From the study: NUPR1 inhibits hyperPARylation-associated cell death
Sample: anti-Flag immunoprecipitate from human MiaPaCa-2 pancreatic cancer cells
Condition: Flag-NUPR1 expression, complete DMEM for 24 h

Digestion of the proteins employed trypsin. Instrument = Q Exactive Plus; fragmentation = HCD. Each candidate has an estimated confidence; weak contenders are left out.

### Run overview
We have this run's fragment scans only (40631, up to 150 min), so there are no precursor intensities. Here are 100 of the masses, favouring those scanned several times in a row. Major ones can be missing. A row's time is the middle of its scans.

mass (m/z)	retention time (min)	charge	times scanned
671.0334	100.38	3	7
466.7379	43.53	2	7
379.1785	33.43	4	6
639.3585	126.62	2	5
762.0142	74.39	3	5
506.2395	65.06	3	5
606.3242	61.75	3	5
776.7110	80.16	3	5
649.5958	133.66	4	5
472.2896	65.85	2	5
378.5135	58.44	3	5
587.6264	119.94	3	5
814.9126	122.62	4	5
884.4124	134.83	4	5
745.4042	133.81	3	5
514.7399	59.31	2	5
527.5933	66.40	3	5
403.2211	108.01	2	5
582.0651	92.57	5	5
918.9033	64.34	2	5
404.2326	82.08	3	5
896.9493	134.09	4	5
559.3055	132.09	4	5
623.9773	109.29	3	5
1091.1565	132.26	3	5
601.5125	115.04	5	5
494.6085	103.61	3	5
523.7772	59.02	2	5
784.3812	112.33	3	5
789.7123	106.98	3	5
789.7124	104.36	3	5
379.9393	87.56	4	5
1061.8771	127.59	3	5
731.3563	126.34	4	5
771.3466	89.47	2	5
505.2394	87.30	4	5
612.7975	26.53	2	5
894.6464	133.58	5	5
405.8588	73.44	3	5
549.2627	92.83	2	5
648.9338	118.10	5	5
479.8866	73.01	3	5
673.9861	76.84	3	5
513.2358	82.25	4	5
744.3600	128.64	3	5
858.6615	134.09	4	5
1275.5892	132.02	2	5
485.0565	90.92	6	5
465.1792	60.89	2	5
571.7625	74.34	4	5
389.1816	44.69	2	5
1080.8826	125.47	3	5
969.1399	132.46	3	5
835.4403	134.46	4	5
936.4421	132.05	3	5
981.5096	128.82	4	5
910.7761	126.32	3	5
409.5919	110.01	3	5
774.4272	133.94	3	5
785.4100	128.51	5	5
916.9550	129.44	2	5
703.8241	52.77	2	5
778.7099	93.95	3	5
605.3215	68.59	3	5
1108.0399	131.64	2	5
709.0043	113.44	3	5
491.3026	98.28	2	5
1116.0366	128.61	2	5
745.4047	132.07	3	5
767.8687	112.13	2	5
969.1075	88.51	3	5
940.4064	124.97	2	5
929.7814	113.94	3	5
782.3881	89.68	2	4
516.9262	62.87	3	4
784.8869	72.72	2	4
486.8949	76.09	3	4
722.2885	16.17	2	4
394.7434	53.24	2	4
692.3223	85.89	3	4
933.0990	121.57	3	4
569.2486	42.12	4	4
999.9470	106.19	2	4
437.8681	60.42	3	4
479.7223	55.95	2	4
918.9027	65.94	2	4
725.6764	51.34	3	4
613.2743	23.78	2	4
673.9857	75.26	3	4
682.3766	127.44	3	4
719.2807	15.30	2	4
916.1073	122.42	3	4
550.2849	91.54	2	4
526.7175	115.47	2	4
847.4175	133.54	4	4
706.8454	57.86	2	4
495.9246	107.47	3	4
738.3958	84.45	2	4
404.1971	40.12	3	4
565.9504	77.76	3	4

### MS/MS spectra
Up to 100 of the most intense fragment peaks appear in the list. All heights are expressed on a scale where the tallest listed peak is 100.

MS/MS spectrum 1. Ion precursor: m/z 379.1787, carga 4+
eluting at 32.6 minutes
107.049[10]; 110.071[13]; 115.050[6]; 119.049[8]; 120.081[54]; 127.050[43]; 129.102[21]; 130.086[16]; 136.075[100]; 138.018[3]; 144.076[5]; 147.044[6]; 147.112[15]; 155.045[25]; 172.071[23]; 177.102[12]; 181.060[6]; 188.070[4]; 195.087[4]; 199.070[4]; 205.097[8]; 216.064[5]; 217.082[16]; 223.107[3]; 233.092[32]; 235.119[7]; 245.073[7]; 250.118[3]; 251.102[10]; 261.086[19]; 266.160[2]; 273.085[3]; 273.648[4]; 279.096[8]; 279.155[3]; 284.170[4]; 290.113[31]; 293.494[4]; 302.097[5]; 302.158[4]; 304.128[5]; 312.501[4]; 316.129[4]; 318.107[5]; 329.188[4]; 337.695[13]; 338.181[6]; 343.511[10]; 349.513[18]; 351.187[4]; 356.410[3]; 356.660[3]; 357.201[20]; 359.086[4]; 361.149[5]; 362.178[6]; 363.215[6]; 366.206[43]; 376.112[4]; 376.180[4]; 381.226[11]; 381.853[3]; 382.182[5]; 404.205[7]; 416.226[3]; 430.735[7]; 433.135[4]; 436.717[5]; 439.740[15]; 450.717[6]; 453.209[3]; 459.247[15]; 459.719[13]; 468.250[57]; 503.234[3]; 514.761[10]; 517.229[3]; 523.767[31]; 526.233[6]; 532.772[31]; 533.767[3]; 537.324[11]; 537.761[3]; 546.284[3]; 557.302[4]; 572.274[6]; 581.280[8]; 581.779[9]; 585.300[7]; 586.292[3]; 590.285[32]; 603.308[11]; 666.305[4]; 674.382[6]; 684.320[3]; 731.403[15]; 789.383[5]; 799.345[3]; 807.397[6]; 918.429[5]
Best candidate: GNYDEGFGHRPHK (prob. 99%)
From: LIM domain and actin-binding protein 1 (LIMA1, Q9UHB6)
Marked peaks: 147.112 y1; 284.170 y2; 381.226 y3; 537.324 y4; 674.382 y5; 337.695 y5(2+); 731.403 y6; 366.206 y6(2+); 439.740 y7(2+); 293.494 y7(3+); 468.250 y8(2+); 312.501 y8(3+); 532.772 y9(2+); 590.285 y10(2+); 172.071 b2; 129.102 y1-H2O; 130.086 y1-NH3; 266.160 y2-H2O; 363.215 y3-H2O; 523.767 y9-H2O(2+); 581.280 y10-H2O(2+); 155.045 b2-NH3; 318.107 b3-NH3; 433.135 b4-NH3; 144.076 a2; 177.102 int GF-CO; 195.087 int GH; 205.097 int GF; 235.119 int PH; 251.102 int YD-CO; 279.096 int YD; 302.097 int DEG; 351.187 int GHR; 110.071 immonium H; 120.081 immonium F; 136.075 immonium Y; 581.779 y10-H2O(2+) M+1

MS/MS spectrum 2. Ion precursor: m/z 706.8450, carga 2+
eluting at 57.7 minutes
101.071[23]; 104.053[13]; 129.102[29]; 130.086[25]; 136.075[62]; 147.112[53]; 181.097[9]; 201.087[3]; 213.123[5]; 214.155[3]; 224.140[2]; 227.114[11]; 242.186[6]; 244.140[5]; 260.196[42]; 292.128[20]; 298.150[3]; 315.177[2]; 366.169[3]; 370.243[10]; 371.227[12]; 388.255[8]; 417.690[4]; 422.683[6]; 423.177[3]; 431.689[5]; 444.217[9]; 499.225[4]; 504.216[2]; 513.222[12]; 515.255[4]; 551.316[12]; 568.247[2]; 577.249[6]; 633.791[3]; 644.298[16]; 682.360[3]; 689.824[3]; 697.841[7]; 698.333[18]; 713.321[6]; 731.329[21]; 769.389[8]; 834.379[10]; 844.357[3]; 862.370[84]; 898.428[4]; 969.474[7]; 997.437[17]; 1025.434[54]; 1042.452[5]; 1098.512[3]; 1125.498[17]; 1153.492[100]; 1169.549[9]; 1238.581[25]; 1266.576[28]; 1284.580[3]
Best candidate: SRAEAESMYQIK (prob. 99%)
From: Keratin, type II cytoskeletal 8 (KRT8, P05787) (or a close relative)
Marked peaks: 147.112 y1; 260.196 y2; 388.255 y3; 551.316 y4; 682.360 y5; 769.389 y6; 898.428 y7; 969.474 y8; 1098.512 y9; 1169.549 y10; 244.140 b2; 315.177 b3; 444.217 b4; 515.255 b5; 644.298 b6; 731.329 b7; 366.169 b7(2+); 862.370 b8; 431.689 b8(2+); 1025.434 b9; 513.222 b9(2+); 1153.492 b10; 577.249 b10(2+); 1266.576 b11; 633.791 b11(2+); 129.102 y1-H2O; 130.086 y1-NH3; 242.186 y2-H2O; 370.243 y3-H2O; 371.227 y3-NH3; 227.114 b2-NH3; 298.150 b3-NH3; 713.321 b7-H2O; 844.357 b8-H2O; 422.683 b8-H2O(2+); 423.177 b8-NH3(2+); 504.216 b9-H2O(2+); 568.247 b10-H2O(2+); 834.379 a8; 997.437 a9; 1125.498 a10; 1238.581 a11; 697.841 precursor-H2O(2+); 698.333 precursor-NH3(2+); 201.087 int AE; 292.128 int YQ; 101.071 immonium Q; 104.053 immonium M; 136.075 immonium Y

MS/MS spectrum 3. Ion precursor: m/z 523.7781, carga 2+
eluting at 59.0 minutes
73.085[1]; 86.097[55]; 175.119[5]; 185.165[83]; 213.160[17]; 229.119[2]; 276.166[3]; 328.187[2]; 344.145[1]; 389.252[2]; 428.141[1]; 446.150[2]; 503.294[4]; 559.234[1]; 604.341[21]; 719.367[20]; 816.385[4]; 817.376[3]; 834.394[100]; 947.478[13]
Best candidate: VIDDTNITR (prob. 99%)
From: Keratin, type I cytoskeletal 18 (KRT18, P05783) (or a close relative)
Marked peaks: 175.119 y1; 276.166 y2; 389.252 y3; 503.294 y4; 604.341 y5; 719.367 y6; 834.394 y7; 947.478 y8; 213.160 b2; 328.187 b3; 816.385 y7-H2O; 185.165 a2; 229.119 int ID; 344.145 int IDD; 446.150 int DDTN; 86.097 immonium L/I

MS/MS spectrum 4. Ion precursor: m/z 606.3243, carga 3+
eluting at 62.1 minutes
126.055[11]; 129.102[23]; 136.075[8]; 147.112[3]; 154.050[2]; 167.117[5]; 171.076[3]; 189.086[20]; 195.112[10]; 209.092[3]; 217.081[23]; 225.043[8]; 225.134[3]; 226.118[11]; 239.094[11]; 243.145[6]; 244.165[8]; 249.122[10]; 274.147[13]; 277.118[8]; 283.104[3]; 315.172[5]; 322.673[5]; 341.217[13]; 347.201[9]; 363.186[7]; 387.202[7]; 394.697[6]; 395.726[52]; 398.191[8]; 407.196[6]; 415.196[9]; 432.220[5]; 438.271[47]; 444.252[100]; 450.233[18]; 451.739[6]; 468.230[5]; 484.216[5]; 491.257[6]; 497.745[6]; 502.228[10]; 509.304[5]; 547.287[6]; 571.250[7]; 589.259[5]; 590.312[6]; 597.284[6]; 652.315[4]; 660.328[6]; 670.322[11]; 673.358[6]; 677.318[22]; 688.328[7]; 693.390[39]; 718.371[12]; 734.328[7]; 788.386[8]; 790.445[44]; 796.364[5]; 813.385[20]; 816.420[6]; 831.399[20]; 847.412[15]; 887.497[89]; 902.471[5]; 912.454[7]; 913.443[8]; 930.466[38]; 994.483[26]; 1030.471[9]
Best candidate: NKPGPYSSVPPPSAPPPK (prob. 99%)
From: Nucleolar and coiled-body phosphoprotein 1 (NOLC1, Q14978)
Marked peaks: 147.112 y1; 244.165 y2; 341.217 y3; 438.271 y4; 509.304 y5; 693.390 y7; 347.201 y7(2+); 790.445 y8; 395.726 y8(2+); 887.497 y9; 444.252 y9(2+); 243.145 b2; 831.399 b8; 930.466 b9; 129.102 y1-H2O; 225.134 b2-H2O; 226.118 b2-NH3; 813.385 b8-H2O; 407.196 b8-H2O(2+); 912.454 b9-H2O; 913.443 b9-NH3; 902.471 a9; 167.117 int PP-CO; 195.112 int PP; 415.196 int PGPY; 450.233 int PPPSA; 502.228 int PGPYS; 547.287 int PPPSAP; 589.259 int PGPYSS; 136.075 immonium Y

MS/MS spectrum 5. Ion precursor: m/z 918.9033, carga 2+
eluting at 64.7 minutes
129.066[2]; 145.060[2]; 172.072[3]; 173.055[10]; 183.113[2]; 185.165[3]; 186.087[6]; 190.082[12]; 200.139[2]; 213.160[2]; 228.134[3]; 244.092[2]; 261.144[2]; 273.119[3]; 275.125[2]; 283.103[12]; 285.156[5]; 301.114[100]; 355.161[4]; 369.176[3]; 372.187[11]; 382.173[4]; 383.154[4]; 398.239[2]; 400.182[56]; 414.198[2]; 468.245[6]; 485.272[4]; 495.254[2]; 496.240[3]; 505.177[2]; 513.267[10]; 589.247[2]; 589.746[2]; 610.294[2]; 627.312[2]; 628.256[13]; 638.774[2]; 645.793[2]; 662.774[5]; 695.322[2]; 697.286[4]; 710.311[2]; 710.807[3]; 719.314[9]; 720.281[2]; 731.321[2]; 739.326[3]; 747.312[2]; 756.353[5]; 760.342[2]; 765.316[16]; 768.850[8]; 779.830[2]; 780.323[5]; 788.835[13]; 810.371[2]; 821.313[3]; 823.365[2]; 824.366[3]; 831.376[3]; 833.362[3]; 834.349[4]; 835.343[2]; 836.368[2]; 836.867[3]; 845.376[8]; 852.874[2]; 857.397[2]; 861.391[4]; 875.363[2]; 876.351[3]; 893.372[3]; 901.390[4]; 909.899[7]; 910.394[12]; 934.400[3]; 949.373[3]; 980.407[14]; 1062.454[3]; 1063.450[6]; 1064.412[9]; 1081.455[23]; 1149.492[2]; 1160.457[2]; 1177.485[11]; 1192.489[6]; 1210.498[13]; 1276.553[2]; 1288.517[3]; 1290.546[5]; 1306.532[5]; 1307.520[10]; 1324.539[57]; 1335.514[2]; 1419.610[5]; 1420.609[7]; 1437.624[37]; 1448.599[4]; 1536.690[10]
Best candidate: DGQVINETSQHHDDLE (prob. 99%)
From: Vimentin (VIM, P08670)
Marked peaks: 261.144 y2; 628.256 y5; 765.316 y6; 893.372 y7; 980.407 y8; 1081.455 y9; 1210.498 y10; 1324.539 y11; 662.774 y11(2+); 1437.624 y12; 719.314 y12(2+); 1536.690 y13; 768.850 y13(2+); 861.391 y15(2+); 173.055 b2; 301.114 b3; 400.182 b4; 513.267 b5; 627.312 b6; 756.353 b7; 857.397 b8; 731.321 b13(2+); 788.835 b14(2+); 845.376 b15(2+); 747.312 y6-H2O; 875.363 y7-H2O; 876.351 y7-NH3; 1063.450 y9-H2O; 1192.489 y10-H2O; 1306.532 y11-H2O; 1307.520 y11-NH3; 1419.610 y12-H2O; 1420.609 y12-NH3; 710.311 y12-H2O(2+); 710.807 y12-NH3(2+); 760.342 y13-NH3(2+); 824.366 y14-NH3(2+); 852.874 y15-NH3(2+); 283.103 b3-H2O; 382.173 b4-H2O; 383.154 b4-NH3; 495.254 b5-H2O; 496.240 b5-NH3; 739.326 b7-NH3; 779.830 b14-H2O(2+); 780.323 b14-NH3(2+); 836.368 b15-H2O(2+); 836.867 b15-NH3(2+); 145.060 a2; 273.119 a3; 372.187 a4; 485.272 a5; 909.899 precursor-H2O(2+); 910.394 precursor-NH3(2+); 185.165 int VI-CO; 186.087 int GQ; 200.139 int QV-CO; 213.160 int VI; 228.134 int QV; 244.092 int NE; 275.125 int HH; 285.156 int GQV; 398.239 int GQVI; 505.177 int HHDD

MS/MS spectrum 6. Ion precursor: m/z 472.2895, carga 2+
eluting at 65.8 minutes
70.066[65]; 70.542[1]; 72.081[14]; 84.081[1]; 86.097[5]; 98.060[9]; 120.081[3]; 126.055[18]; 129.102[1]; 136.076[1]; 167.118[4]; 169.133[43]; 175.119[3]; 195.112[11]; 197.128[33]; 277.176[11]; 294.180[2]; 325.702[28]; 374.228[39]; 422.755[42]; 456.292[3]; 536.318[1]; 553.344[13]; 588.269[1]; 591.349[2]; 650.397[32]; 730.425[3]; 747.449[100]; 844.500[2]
Best candidate: VPPPPPIAR (prob. 99%)
From: Heterogeneous nuclear ribonucleoproteins C1/C2 (HNRNPC, P07910)
Marked peaks: 175.119 y1; 456.292 y4; 553.344 y5; 277.176 y5(2+); 650.397 y6; 325.702 y6(2+); 747.449 y7; 374.228 y7(2+); 844.500 y8; 422.755 y8(2+); 197.128 b2; 294.180 b3; 536.318 y5-NH3; 730.425 y7-NH3; 169.133 a2; 167.118 int PP-CO; 195.112 int PP; 70.066 immonium P; 72.081 immonium V; 86.097 immonium L/I

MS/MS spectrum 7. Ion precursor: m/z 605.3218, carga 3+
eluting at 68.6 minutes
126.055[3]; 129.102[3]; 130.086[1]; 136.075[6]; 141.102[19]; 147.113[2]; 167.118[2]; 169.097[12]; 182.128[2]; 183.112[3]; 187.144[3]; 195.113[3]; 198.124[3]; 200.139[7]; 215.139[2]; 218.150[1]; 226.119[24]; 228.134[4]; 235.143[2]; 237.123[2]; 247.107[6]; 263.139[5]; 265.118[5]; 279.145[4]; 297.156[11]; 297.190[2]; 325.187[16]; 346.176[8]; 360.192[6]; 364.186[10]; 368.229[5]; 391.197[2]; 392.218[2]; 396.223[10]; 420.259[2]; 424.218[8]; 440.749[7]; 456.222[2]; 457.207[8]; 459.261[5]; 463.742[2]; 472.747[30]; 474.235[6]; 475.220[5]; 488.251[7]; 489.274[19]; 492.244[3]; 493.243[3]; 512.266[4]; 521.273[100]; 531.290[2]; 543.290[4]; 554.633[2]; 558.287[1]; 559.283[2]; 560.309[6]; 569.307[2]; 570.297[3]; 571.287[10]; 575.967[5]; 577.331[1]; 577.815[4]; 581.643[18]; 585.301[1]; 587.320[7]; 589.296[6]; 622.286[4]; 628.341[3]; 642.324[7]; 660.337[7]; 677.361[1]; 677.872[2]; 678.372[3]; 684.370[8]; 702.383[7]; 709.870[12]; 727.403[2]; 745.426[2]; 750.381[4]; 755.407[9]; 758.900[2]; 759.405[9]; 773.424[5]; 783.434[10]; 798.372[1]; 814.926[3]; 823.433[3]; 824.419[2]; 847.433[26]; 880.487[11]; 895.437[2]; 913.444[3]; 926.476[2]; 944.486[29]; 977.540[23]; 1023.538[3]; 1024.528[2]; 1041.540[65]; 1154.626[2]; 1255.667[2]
Best candidate: APQVYTIPPPKEQM(+15.99)AK (prob. 99%)
Marked peaks: 147.113 y1; 218.150 y2; 493.243 y4; 622.286 y5; 750.381 y6; 847.433 y7; 424.218 y7(2+); 944.486 y8; 472.747 y8(2+); 1041.540 y9; 521.273 y9(2+); 1154.626 y10; 577.815 y10(2+); 1255.667 y11; 628.341 y11(2+); 709.870 y12(2+); 759.405 y13(2+); 823.433 y14(2+); 581.643 y15(3+); 169.097 b2; 297.156 b3; 396.223 b4; 559.283 b5; 660.337 b6; 773.424 b7; 129.102 y1-H2O; 130.086 y1-NH3; 200.139 y2-H2O; 558.287 y5-CH4SO; 783.434 y7-CH4SO; 392.218 y7-CH4SO(2+); 880.487 y8-CH4SO; 926.476 y8-H2O; 440.749 y8-CH4SO(2+); 463.742 y8-H2O(2+); 977.540 y9-CH4SO; 1023.538 y9-H2O; 489.274 y9-CH4SO(2+); 512.266 y9-H2O(2+); 569.307 y10-NH3(2+); 677.872 y12-CH4SO(2+); 727.403 y13-CH4SO(2+); 814.926 y14-NH3(2+); 279.145 b3-H2O; 642.324 b6-H2O; 755.407 b7-H2O; 141.102 a2; 368.229 a4; 531.290 a5; 745.426 a7; 167.118 int PP-CO; 187.144 int TI-CO; 195.113 int PP; 198.124 int PQ-CO; 215.139 int TI; 226.119 int PQ; 228.134 int QV; 235.143 int VY-CO; 237.123 int YT-CO; 247.107 int YT-H2O; 263.139 int VY; 265.118 int YT; 325.187 int PQV; 346.176 int VYT-H2O; 364.186 int VYT; 391.197 int QVY; 420.259 int PPPK; 488.251 int PQVY; 492.244 int QVYT; 589.296 int PQVYT; 677.361 int PPPKEQ; 702.383 int PQVYTI; 136.075 immonium Y; 678.372 y12-CH4SO(2+) M+1

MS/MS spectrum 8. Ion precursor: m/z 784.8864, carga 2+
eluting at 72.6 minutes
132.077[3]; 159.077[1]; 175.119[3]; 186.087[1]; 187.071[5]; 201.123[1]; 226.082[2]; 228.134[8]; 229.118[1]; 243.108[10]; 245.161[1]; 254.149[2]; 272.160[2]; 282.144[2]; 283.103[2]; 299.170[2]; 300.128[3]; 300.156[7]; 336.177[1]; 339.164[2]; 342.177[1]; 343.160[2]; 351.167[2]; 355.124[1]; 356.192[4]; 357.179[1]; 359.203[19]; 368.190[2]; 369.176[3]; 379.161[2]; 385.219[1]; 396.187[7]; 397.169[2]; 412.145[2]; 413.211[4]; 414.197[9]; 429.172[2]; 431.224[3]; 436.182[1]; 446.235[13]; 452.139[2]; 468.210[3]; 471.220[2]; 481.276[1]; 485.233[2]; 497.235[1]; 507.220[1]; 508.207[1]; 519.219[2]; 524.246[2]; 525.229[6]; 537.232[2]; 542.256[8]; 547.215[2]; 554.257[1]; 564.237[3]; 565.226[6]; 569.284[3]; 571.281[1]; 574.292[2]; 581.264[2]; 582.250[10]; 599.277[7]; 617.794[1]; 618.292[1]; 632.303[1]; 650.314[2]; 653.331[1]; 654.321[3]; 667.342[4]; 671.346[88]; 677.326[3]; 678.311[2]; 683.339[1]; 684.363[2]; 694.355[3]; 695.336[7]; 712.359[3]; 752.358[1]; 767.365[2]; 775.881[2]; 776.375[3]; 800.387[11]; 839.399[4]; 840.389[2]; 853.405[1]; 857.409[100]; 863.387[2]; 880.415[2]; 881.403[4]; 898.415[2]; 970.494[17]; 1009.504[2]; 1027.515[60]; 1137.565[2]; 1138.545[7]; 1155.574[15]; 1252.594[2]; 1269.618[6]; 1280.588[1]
Best candidate: ADLNQGIGEPQSPSR (prob. 99%)
From: EF-hand domain-containing protein D2 (EFHD2, Q96C19)
Marked peaks: 175.119 y1; 359.203 y3; 446.235 y4; 574.292 y5; 671.346 y6; 800.387 y7; 857.409 y8; 970.494 y9; 1027.515 y10; 1155.574 y11; 1269.618 y12; 187.071 b2; 300.156 b3; 414.197 b4; 542.256 b5; 599.277 b6; 712.359 b7; 342.177 y3-NH3; 653.331 y6-H2O; 654.321 y6-NH3; 839.399 y8-H2O; 840.389 y8-NH3; 1009.504 y10-H2O; 1137.565 y11-H2O; 1138.545 y11-NH3; 569.284 y11-H2O(2+); 1252.594 y12-NH3; 683.339 y13-NH3(2+); 282.144 b3-H2O; 396.187 b4-H2O; 397.169 b4-NH3; 524.246 b5-H2O; 525.229 b5-NH3; 581.264 b6-H2O; 582.250 b6-NH3; 694.355 b7-H2O; 695.336 b7-NH3; 752.358 b8-NH3; 880.415 b9-H2O; 881.403 b9-NH3; 159.077 a2; 272.160 a3; 571.281 a6; 684.363 a7; 775.881 precursor-H2O(2+); 776.375 precursor-NH3(2+); 186.087 int QG; 201.123 int DL-CO; 228.134 int LN; 229.118 int DL; 243.108 int NQ; 299.170 int QGI; 300.128 int NQG; 343.160 int DLN; 356.192 int LNQ; 357.179 int GIGE; 413.211 int LNQG; 471.220 int DLNQ; 497.235 int PQSPS

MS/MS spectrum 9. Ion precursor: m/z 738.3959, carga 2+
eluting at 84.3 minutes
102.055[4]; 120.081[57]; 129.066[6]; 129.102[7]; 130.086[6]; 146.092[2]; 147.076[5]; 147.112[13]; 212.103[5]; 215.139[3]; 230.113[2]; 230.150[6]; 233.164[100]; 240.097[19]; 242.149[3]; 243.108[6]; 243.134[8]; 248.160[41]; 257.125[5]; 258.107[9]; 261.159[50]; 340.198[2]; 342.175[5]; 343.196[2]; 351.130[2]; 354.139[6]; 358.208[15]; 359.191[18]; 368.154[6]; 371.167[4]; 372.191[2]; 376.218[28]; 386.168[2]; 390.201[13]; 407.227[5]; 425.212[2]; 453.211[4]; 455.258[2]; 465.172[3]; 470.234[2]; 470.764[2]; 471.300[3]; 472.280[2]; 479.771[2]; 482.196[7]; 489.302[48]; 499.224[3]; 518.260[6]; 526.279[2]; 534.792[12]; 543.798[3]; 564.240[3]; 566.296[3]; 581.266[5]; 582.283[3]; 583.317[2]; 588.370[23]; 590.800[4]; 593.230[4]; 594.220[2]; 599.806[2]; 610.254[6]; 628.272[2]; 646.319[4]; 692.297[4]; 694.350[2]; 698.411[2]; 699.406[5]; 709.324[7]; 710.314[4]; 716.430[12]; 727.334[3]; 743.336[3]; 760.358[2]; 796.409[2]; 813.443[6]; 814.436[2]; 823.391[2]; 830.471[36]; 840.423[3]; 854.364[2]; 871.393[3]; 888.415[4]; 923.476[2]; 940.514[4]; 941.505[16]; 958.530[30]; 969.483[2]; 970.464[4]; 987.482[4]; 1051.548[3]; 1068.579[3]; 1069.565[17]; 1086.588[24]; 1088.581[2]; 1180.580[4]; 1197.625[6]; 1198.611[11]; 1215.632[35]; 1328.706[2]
Best candidate: FLEQQNQVLQTK (prob. 99%)
From: Keratin, type II cytoskeletal 1 (KRT1, P04264) (or a close relative), a common contaminant
Marked peaks: 147.112 y1; 248.160 y2; 376.218 y3; 489.302 y4; 588.370 y5; 716.430 y6; 830.471 y7; 958.530 y8; 479.771 y8(2+); 1086.588 y9; 543.798 y9(2+); 1215.632 y10; 1328.706 y11; 261.159 b2; 390.201 b3; 518.260 b4; 646.319 b5; 760.358 b6; 888.415 b7; 987.482 b8; 129.102 y1-H2O; 130.086 y1-NH3; 230.150 y2-H2O; 358.208 y3-H2O; 359.191 y3-NH3; 472.280 y4-NH3; 698.411 y6-H2O; 699.406 y6-NH3; 813.443 y7-NH3; 407.227 y7-NH3(2+); 940.514 y8-H2O; 941.505 y8-NH3; 470.764 y8-H2O(2+); 1068.579 y9-H2O; 1069.565 y9-NH3; 534.792 y9-H2O(2+); 1197.625 y10-H2O; 1198.611 y10-NH3; 599.806 y10-NH3(2+); 372.191 b3-H2O; 743.336 b6-NH3; 871.393 b7-NH3; 969.483 b8-H2O; 970.464 b8-NH3; 233.164 a2; 212.103 int QT-H2O; 215.139 int LE-CO; 230.113 int QT; 240.097 int EQ-H2O; 242.149 int LQ; 243.108 int QN; 243.134 int LE; 257.125 int QQ; 258.107 int EQ; 342.175 int NQV; 343.196 int LQT; 368.154 int EQQ-H2O; 371.167 int QQN; 386.168 int EQQ; 455.258 int NQVL; 470.234 int QNQV; 499.224 int QQNQ; 102.055 immonium E; 120.081 immonium F

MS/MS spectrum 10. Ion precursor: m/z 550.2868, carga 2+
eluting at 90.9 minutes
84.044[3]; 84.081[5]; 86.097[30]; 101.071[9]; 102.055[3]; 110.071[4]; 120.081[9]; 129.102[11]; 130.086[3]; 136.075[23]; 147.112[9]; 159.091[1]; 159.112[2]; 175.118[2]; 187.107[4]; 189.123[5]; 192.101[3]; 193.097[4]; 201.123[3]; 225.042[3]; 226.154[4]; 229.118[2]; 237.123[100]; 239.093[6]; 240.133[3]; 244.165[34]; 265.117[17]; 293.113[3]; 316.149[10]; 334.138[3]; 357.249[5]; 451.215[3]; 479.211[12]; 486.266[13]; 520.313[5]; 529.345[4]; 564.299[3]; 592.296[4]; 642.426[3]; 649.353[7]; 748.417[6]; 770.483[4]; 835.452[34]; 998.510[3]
Best candidate: TYSVEYLPK (prob. 99%)
From: Filamin-B (FLNB, O75369)
Marked peaks: 147.112 y1; 244.165 y2; 357.249 y3; 520.313 y4; 649.353 y5; 748.417 y6; 835.452 y7; 998.510 y8; 265.117 b2; 451.215 b4; 129.102 y1-H2O; 130.086 y1-NH3; 226.154 y2-H2O; 334.138 b3-H2O; 237.123 a2; 159.112 int SV-CO; 187.107 int SV; 201.123 int VE-CO; 229.118 int VE; 293.113 int EY; 316.149 int SVE; 479.211 int YSVE; 84.044 immonium E-H2O; 84.081 immonium K-NH3; 86.097 immonium L/I; 102.055 immonium E; 136.075 immonium Y

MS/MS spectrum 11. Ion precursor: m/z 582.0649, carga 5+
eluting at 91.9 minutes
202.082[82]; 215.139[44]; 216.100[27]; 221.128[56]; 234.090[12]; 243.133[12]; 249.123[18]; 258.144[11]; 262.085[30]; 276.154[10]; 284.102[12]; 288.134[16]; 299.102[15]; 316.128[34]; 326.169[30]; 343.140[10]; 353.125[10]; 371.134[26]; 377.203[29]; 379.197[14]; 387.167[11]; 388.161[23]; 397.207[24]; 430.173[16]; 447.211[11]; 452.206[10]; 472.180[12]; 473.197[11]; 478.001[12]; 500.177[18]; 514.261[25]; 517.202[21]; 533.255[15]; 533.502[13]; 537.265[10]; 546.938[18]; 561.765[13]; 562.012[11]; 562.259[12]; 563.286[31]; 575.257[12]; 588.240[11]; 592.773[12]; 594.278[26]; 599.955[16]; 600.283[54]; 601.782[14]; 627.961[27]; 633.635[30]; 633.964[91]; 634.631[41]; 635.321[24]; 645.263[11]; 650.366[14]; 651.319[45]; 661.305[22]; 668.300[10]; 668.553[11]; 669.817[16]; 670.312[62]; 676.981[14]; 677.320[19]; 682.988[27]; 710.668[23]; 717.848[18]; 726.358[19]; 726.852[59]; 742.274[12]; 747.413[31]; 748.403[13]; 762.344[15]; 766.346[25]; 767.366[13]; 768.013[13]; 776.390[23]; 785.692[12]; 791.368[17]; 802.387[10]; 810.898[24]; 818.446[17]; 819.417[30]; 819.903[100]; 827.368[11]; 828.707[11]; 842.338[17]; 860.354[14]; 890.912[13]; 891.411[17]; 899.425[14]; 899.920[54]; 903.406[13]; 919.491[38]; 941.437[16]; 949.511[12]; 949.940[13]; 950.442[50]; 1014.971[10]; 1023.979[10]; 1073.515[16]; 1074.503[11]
Best candidate: SNWEAGNTFTC(+57.02)SVLHEGLHN(+0.98)HHTEK (prob. 99%)
Marked peaks: 276.154 y2; 377.203 y3; 514.261 y4; 651.319 y5; 326.169 y5(2+); 766.346 y6; 903.406 y7; 452.206 y7(2+); 1073.515 y9; 537.265 y9(2+); 601.782 y10(2+); 670.312 y11(2+); 447.211 y11(3+); 726.852 y12(2+); 776.390 y13(2+); 819.903 y14(2+); 546.938 y14(3+); 899.920 y15(2+); 600.283 y15(3+); 950.442 y16(2+); 633.964 y16(3+); 1023.979 y17(2+); 682.988 y17(3+); 1074.503 y18(2+); 202.082 b2; 388.161 b3; 517.202 b4; 588.240 b5; 645.263 b6; 860.354 b8; 258.144 y2-H2O; 249.123 y4-NH3(2+); 592.773 y10-H2O(2+); 661.305 y11-H2O(2+); 717.848 y12-H2O(2+); 810.898 y14-H2O(2+); 890.912 y15-H2O(2+); 891.411 y15-NH3(2+); 941.437 y16-H2O(2+); 1014.971 y17-H2O(2+); 371.134 b3-NH3; 500.177 b4-NH3; 742.274 b7-NH3; 842.338 b8-H2O; 216.100 int NT; 234.090 int TC(+57.02)-CO; 262.085 int TC(+57.02); 288.134 int WE-CO; 316.128 int WE; 387.167 int WEA; 430.173 int NWE

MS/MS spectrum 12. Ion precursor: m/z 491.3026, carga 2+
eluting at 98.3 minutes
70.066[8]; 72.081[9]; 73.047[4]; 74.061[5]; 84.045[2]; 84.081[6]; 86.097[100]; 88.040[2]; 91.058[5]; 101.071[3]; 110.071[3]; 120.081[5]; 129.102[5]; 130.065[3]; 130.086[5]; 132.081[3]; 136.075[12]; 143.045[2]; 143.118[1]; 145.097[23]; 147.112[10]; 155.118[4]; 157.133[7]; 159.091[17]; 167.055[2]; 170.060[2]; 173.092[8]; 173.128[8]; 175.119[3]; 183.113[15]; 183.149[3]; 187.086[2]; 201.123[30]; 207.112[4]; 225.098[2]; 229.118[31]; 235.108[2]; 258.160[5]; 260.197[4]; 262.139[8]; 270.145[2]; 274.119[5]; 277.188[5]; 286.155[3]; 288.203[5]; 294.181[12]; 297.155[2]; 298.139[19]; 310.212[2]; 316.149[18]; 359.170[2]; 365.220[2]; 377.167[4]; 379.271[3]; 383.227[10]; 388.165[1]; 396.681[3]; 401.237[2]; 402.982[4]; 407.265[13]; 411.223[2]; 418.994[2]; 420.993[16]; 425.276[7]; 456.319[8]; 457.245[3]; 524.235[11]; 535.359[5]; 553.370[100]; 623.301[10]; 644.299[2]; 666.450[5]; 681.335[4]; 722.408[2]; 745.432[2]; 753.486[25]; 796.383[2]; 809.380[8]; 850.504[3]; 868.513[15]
Best candidate: LDSLPPVIK (prob. 99%)
From: Nucleoporin Nup37 (NUP37, Q8NFH4)
Marked peaks: 147.112 y1; 260.197 y2; 456.319 y4; 553.370 y5; 277.188 y5(2+); 666.450 y6; 753.486 y7; 868.513 y8; 229.118 b2; 316.149 b3; 722.408 b7; 129.102 y1-H2O; 130.086 y1-NH3; 850.504 y8-H2O; 298.139 b3-H2O; 411.223 b4-H2O; 201.123 a2; 294.181 int PPV; 310.212 int PVI; 407.265 int LPPV; 70.066 immonium P; 72.081 immonium V; 84.081 immonium K-NH3; 86.097 immonium L/I; 88.040 immonium D

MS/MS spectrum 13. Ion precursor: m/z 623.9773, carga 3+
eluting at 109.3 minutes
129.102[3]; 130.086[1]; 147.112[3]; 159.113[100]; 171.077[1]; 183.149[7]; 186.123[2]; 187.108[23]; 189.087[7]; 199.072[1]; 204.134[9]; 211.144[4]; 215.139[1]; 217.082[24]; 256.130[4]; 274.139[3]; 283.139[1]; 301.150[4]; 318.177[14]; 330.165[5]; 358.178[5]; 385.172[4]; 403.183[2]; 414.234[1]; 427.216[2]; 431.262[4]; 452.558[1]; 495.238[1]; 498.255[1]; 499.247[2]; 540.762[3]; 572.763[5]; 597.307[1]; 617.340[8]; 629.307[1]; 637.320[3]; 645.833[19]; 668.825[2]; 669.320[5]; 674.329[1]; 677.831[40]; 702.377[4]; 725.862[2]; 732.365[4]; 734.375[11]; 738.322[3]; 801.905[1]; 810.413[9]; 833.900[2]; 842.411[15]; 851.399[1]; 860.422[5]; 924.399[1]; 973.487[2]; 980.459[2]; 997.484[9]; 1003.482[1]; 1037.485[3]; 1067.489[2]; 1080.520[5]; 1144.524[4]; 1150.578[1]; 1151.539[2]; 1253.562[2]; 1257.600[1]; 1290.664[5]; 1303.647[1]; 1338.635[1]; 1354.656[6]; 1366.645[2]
Best candidate: SVSELPIM(+15.99)HQDWLNGK (prob. 99%)
Marked peaks: 147.112 y1; 204.134 y2; 318.177 y3; 431.262 y4; 617.340 y5; 732.365 y6; 860.422 y7; 997.484 y8; 499.247 y8(2+); 1144.524 y9; 572.763 y9(2+); 1257.600 y10; 629.307 y10(2+); 1354.656 y11; 677.831 y11(2+); 734.375 y12(2+); 842.411 y14(2+); 187.108 b2; 274.139 b3; 403.183 b4; 833.900 b14(2+); 129.102 y1-H2O; 130.086 y1-NH3; 186.123 y2-H2O; 301.150 y3-NH3; 414.234 y4-NH3; 358.178 y6-NH3(2+); 980.459 y8-NH3; 1080.520 y9-CH4SO; 540.762 y9-CH4SO(2+); 597.307 y10-CH4SO(2+); 1290.664 y11-CH4SO; 645.833 y11-CH4SO(2+); 668.825 y11-H2O(2+); 669.320 y11-NH3(2+); 702.377 y12-CH4SO(2+); 725.862 y12-NH3(2+); 810.413 y14-CH4SO(2+); 256.130 b3-H2O; 385.172 b4-H2O; 498.255 b5-H2O; 159.113 a2; 183.149 int LP-CO; 189.087 int SE-CO; 199.072 int SE-H2O; 211.144 int LP; 217.082 int SE; 330.165 int SEL; 427.216 int SELP; 495.238 int PIM(+15.99)H; 738.322 int PIM(+15.99)HQD

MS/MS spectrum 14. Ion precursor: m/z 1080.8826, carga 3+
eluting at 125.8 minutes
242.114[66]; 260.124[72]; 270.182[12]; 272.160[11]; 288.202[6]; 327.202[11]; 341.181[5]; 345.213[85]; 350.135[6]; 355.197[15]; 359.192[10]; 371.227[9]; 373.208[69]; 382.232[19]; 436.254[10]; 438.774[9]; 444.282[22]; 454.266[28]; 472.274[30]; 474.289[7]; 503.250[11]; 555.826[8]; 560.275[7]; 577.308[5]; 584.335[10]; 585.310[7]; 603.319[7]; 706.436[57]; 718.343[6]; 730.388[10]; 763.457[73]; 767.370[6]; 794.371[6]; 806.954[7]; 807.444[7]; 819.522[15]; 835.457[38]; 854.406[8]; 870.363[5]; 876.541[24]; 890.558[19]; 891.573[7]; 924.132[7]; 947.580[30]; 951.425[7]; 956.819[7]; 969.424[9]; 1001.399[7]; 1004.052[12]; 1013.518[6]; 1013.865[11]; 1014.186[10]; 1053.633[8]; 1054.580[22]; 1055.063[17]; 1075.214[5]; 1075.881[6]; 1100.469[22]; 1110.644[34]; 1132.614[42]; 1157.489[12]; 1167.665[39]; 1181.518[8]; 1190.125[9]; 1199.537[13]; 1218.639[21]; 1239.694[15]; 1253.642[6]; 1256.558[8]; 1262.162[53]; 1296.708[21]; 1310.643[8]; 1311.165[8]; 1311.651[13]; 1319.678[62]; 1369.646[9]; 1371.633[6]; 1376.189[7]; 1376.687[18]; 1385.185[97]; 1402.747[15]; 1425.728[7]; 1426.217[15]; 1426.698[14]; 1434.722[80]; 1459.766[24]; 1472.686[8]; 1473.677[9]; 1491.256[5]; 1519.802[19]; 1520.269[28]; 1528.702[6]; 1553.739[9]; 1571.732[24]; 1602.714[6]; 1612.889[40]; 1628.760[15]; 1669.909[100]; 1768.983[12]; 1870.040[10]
Best candidate: TTGIVMDSGDGVTHTVPIYEGYALPH(+57.02)AILR (prob. 70%)
From: Actin, cytoplasmic 1 (ACTB, P60709) (or a close relative), if the peptide is right
Marked peaks: 288.202 y2; 763.457 y6; 382.232 y6(2+); 876.541 y7; 438.774 y7(2+); 947.580 y8; 474.289 y8(2+); 1110.644 y9; 555.826 y9(2+); 1167.665 y10; 584.335 y10(2+); 1296.708 y11; 1459.766 y12; 730.388 y12(2+); 1669.909 y14; 835.457 y14(2+); 1768.983 y15; 1870.040 y16; 1004.052 y17(2+); 1054.580 y18(2+); 1132.614 y20(2+); 1190.125 y21(2+); 1218.639 y22(2+); 1262.162 y23(2+); 1319.678 y24(2+); 1434.722 y26(2+); 1491.256 y27(2+); 1013.518 y28(3+); 260.124 b3; 373.208 b4; 472.274 b5; 603.319 b6; 718.343 b7; 1371.633 b14; 1472.686 b15; 1571.732 b16; 1253.642 y23-NH3(2+); 1311.165 y24-NH3(2+); 1376.189 y25-H2O(2+); 1376.687 y25-NH3(2+); 1425.728 y26-H2O(2+); 1426.217 y26-NH3(2+); 242.114 b3-H2O; 355.197 b4-H2O; 454.266 b5-H2O; 585.310 b6-H2O; 1553.739 b16-H2O; 345.213 a4; 444.282 a5; 1075.214 precursor-NH3(3+); 270.182 int GIV; 272.160 int TGI; 350.135 int YEG; 371.227 int TGIV; 503.250 int PIYE; 560.275 int PIYEG

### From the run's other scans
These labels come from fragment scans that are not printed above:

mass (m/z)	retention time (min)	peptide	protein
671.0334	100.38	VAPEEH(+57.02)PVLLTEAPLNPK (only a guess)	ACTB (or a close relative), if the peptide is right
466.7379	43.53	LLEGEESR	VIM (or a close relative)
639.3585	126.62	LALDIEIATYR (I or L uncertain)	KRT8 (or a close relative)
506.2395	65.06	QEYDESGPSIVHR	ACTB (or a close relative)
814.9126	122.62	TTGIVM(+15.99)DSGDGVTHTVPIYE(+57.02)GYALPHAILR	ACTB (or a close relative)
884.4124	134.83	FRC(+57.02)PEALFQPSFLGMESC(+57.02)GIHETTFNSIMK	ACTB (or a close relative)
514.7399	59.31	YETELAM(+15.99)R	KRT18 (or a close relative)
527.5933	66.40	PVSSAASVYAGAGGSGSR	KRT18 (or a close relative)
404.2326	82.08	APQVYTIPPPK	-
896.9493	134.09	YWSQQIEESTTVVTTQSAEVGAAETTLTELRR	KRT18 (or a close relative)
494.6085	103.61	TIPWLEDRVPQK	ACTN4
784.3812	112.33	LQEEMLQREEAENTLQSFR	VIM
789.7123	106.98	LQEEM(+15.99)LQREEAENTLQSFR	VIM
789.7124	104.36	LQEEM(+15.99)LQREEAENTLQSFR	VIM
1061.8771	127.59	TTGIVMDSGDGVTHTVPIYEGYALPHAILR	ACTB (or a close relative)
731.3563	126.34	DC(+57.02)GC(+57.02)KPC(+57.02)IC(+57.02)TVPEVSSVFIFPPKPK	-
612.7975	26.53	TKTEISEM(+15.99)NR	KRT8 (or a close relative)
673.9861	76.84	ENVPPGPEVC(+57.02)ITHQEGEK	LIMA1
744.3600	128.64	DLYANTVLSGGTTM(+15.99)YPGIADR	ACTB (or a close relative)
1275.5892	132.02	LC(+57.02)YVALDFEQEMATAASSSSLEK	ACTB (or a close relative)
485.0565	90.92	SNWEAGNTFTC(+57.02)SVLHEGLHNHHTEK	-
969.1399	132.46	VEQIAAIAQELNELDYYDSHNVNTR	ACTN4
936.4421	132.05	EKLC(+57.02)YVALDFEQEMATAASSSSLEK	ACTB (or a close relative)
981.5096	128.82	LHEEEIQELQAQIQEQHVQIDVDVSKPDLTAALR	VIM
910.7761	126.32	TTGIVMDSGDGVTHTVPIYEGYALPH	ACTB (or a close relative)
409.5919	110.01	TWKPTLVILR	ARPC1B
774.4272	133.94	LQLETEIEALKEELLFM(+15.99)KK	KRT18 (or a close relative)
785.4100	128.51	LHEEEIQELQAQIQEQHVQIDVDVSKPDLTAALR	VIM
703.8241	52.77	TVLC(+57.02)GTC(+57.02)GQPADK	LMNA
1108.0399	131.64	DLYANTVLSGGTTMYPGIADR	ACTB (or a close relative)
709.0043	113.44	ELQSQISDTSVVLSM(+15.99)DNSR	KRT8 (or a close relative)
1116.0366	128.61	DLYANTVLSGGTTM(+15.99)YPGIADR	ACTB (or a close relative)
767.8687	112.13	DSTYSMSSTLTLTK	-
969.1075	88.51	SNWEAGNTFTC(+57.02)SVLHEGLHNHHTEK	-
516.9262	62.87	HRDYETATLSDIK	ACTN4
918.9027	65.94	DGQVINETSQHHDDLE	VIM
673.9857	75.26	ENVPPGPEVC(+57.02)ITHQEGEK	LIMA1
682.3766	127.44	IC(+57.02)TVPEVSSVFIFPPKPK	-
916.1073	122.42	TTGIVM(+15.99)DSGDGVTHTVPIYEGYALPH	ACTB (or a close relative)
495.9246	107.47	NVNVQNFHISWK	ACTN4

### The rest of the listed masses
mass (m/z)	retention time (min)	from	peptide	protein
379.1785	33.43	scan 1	GNYDEGFGHRPHK	LIMA1
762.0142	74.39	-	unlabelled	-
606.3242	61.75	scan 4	NKPGPYSSVPPPSAPPPK	NOLC1
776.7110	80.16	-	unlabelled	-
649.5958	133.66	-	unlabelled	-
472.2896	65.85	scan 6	VPPPPPIAR	HNRNPC
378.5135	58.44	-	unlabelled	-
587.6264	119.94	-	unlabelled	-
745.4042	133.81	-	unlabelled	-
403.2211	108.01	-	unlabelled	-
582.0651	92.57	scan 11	SNWEAGNTFTC(+57.02)SVLHEGLHN(+0.98)HHTEK	-
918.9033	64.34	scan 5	DGQVINETSQHHDDLE	VIM
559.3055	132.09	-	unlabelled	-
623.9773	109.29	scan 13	SVSELPIM(+15.99)HQDWLNGK	-
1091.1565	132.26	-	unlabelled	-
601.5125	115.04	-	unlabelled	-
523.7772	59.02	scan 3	VIDDTNITR	KRT18 (or a close relative)
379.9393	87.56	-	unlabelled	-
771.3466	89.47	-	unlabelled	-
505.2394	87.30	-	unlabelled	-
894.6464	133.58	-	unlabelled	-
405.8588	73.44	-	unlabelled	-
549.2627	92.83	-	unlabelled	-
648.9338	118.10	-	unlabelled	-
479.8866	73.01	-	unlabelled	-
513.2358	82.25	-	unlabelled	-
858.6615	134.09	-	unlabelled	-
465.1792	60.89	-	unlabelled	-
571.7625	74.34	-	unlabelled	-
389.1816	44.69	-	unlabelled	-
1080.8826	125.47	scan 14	TTGIVMDSGDGVTHTVPIYEGYALPH(+57.02)AILR (uncertain)	ACTB (or a close relative), if the peptide is right
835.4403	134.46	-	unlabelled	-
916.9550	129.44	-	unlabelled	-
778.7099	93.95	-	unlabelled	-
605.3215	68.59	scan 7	APQVYTIPPPKEQM(+15.99)AK	-
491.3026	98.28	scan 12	LDSLPPVIK	NUP37
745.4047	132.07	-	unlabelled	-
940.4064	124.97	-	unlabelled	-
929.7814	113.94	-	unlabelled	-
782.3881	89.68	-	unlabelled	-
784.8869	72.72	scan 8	ADLNQGIGEPQSPSR	EFHD2
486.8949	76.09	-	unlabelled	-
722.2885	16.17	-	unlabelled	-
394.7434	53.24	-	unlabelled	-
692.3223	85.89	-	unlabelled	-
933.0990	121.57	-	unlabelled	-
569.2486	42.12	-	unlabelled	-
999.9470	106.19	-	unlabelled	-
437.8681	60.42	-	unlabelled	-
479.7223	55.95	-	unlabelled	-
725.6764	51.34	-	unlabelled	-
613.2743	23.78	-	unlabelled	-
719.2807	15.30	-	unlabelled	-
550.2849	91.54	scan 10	TYSVEYLPK	FLNB
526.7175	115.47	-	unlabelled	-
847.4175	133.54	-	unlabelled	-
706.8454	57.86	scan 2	SRAEAESMYQIK	KRT8 (or a close relative)
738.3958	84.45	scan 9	FLEQQNQVLQTK	KRT1 (or a close relative), a contaminant
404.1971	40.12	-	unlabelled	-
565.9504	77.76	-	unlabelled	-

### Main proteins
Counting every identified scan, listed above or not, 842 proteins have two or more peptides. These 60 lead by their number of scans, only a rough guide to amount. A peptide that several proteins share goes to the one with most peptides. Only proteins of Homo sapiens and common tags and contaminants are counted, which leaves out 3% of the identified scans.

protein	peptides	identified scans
Actin, cytoplasmic 1 (ACTB, P60709)	96	1372
Vimentin (VIM, P08670)	92	1050
Plectin (PLEC, Q15149)	258	432
Keratin, type II cytoskeletal 8 (KRT8, P05787)	55	379
Alpha-actinin-4 (ACTN4, O43707)	76	282
Keratin, type I cytoskeletal 18 (KRT18, P05783)	47	280
LIM domain and actin-binding protein 1 (LIMA1, Q9UHB6)	67	191
Spectrin alpha chain, non-erythrocytic 1 (SPTAN1, Q13813)	124	179
Unconventional myosin-XVIIIa (MYO18A, Q92614)	98	175
Filamin-B (FLNB, O75369)	107	172
Prelamin-A/C (LMNA, P02545)	55	169
Spectrin beta chain, non-erythrocytic 1 (SPTBN1, Q01082)	101	158
Filamin-A (FLNA, P21333)	89	139
DNA-dependent protein kinase catalytic subunit (PRKDC, P78527)	91	119
Nucleoprotein TPR (TPR, P12270)	72	107
Drebrin (DBN1, Q16643)	35	100
Neuroblast differentiation-associated protein AHNAK (AHNAK, Q09666)	86	99
Poly [ADP-ribose] polymerase 1 (PARP1, P09874)	47	91
Heat shock cognate 71 kDa protein (HSPA8, P11142)	32	87
Keratin, type II cytoskeletal 1 (KRT1, P04264), a common contaminant	35	86
Clathrin heavy chain 1 (CLTC, Q00610)	55	85
Unconventional myosin-Ic (MYO1C, O00159)	42	75
F-actin-capping protein subunit beta (CAPZB, P47756)	22	72
Histone H4 (H4C1, P62805)	12	71
Supervillin (SVIL, O95425)	50	63
Alpha-actinin-1 (ACTN1, P12814)	34	63
Src substrate cortactin (CTTN, Q14247)	33	62
Keratin, type I cytoskeletal 19 (KRT19, P08727)	28	62
Keratin, type I cytoskeletal 9 (KRT9, P35527), a common contaminant	27	62
5'-nucleotidase (NT5E, P21589)	24	62
Keratin, type I cytoskeletal 10 (KRT10, P13645), a common contaminant	23	61
CD109 antigen (CD109, Q6YHK3)	34	57
X-ray repair cross-complementing protein 6 (XRCC6, P12956)	26	57
Trypsin (P00761, Sus scrofa), a common contaminant	15	56
Protein phosphatase 1 regulatory subunit 12A (PPP1R12A, O14974)	37	53
Pre-mRNA-processing-splicing factor 8 (PRPF8, Q6P2Q9)	41	52
U5 small nuclear ribonucleoprotein 200 kDa helicase (SNRNP200, O75643)	45	50
Ezrin (EZR, P15311)	32	50
Lamin-B1 (LMNB1, P20700)	31	50
Nuclear pore complex protein Nup205 (NUP205, Q92621)	40	47
Elongation factor 1-alpha 1 (EEF1A1, P68104) (or a close relative)	18	46
Heterogeneous nuclear ribonucleoproteins A2/B1 (HNRNPA2B1, P22626)	20	44
Plastin-3 (PLS3, P13797)	27	43
Tubulin alpha-1A chain (TUBA1A, Q71U36) (or a close relative)	20	43
Actin-related protein 2/3 complex subunit 2 (ARPC2, O15144)	19	42
Actin-related protein 3 (ACTR3, P61158)	18	42
Ras GTPase-activating-like protein IQGAP1 (IQGAP1, P46940)	37	41
Myosin-9 (MYH9, P35579)	36	41
Serine/threonine-protein kinase 38 (STK38, Q15208)	21	41
Spliceosome RNA helicase DDX39B (DDX39B, Q13838)	22	40
Tubulin beta-4B chain (TUBB4B, P68371)	19	40
F-actin-capping protein subunit alpha-1 (CAPZA1, P52907)	17	40
Myoferlin (MYOF, Q9NZM1)	36	39
X-ray repair cross-complementing protein 5 (XRCC5, P13010)	26	39
E3 SUMO-protein ligase RanBP2 (RANBP2, P49792)	34	38
Caldesmon (CALD1, Q05682)	23	38
Heterogeneous nuclear ribonucleoprotein L (HNRNPL, P14866)	17	38
Heat shock protein HSP 90-beta (HSP90AB1, P08238)	25	37
Stress-70 protein, mitochondrial (HSPA9, P38646)	24	37
Lamin-B2 (LMNB2, Q03252)	28	36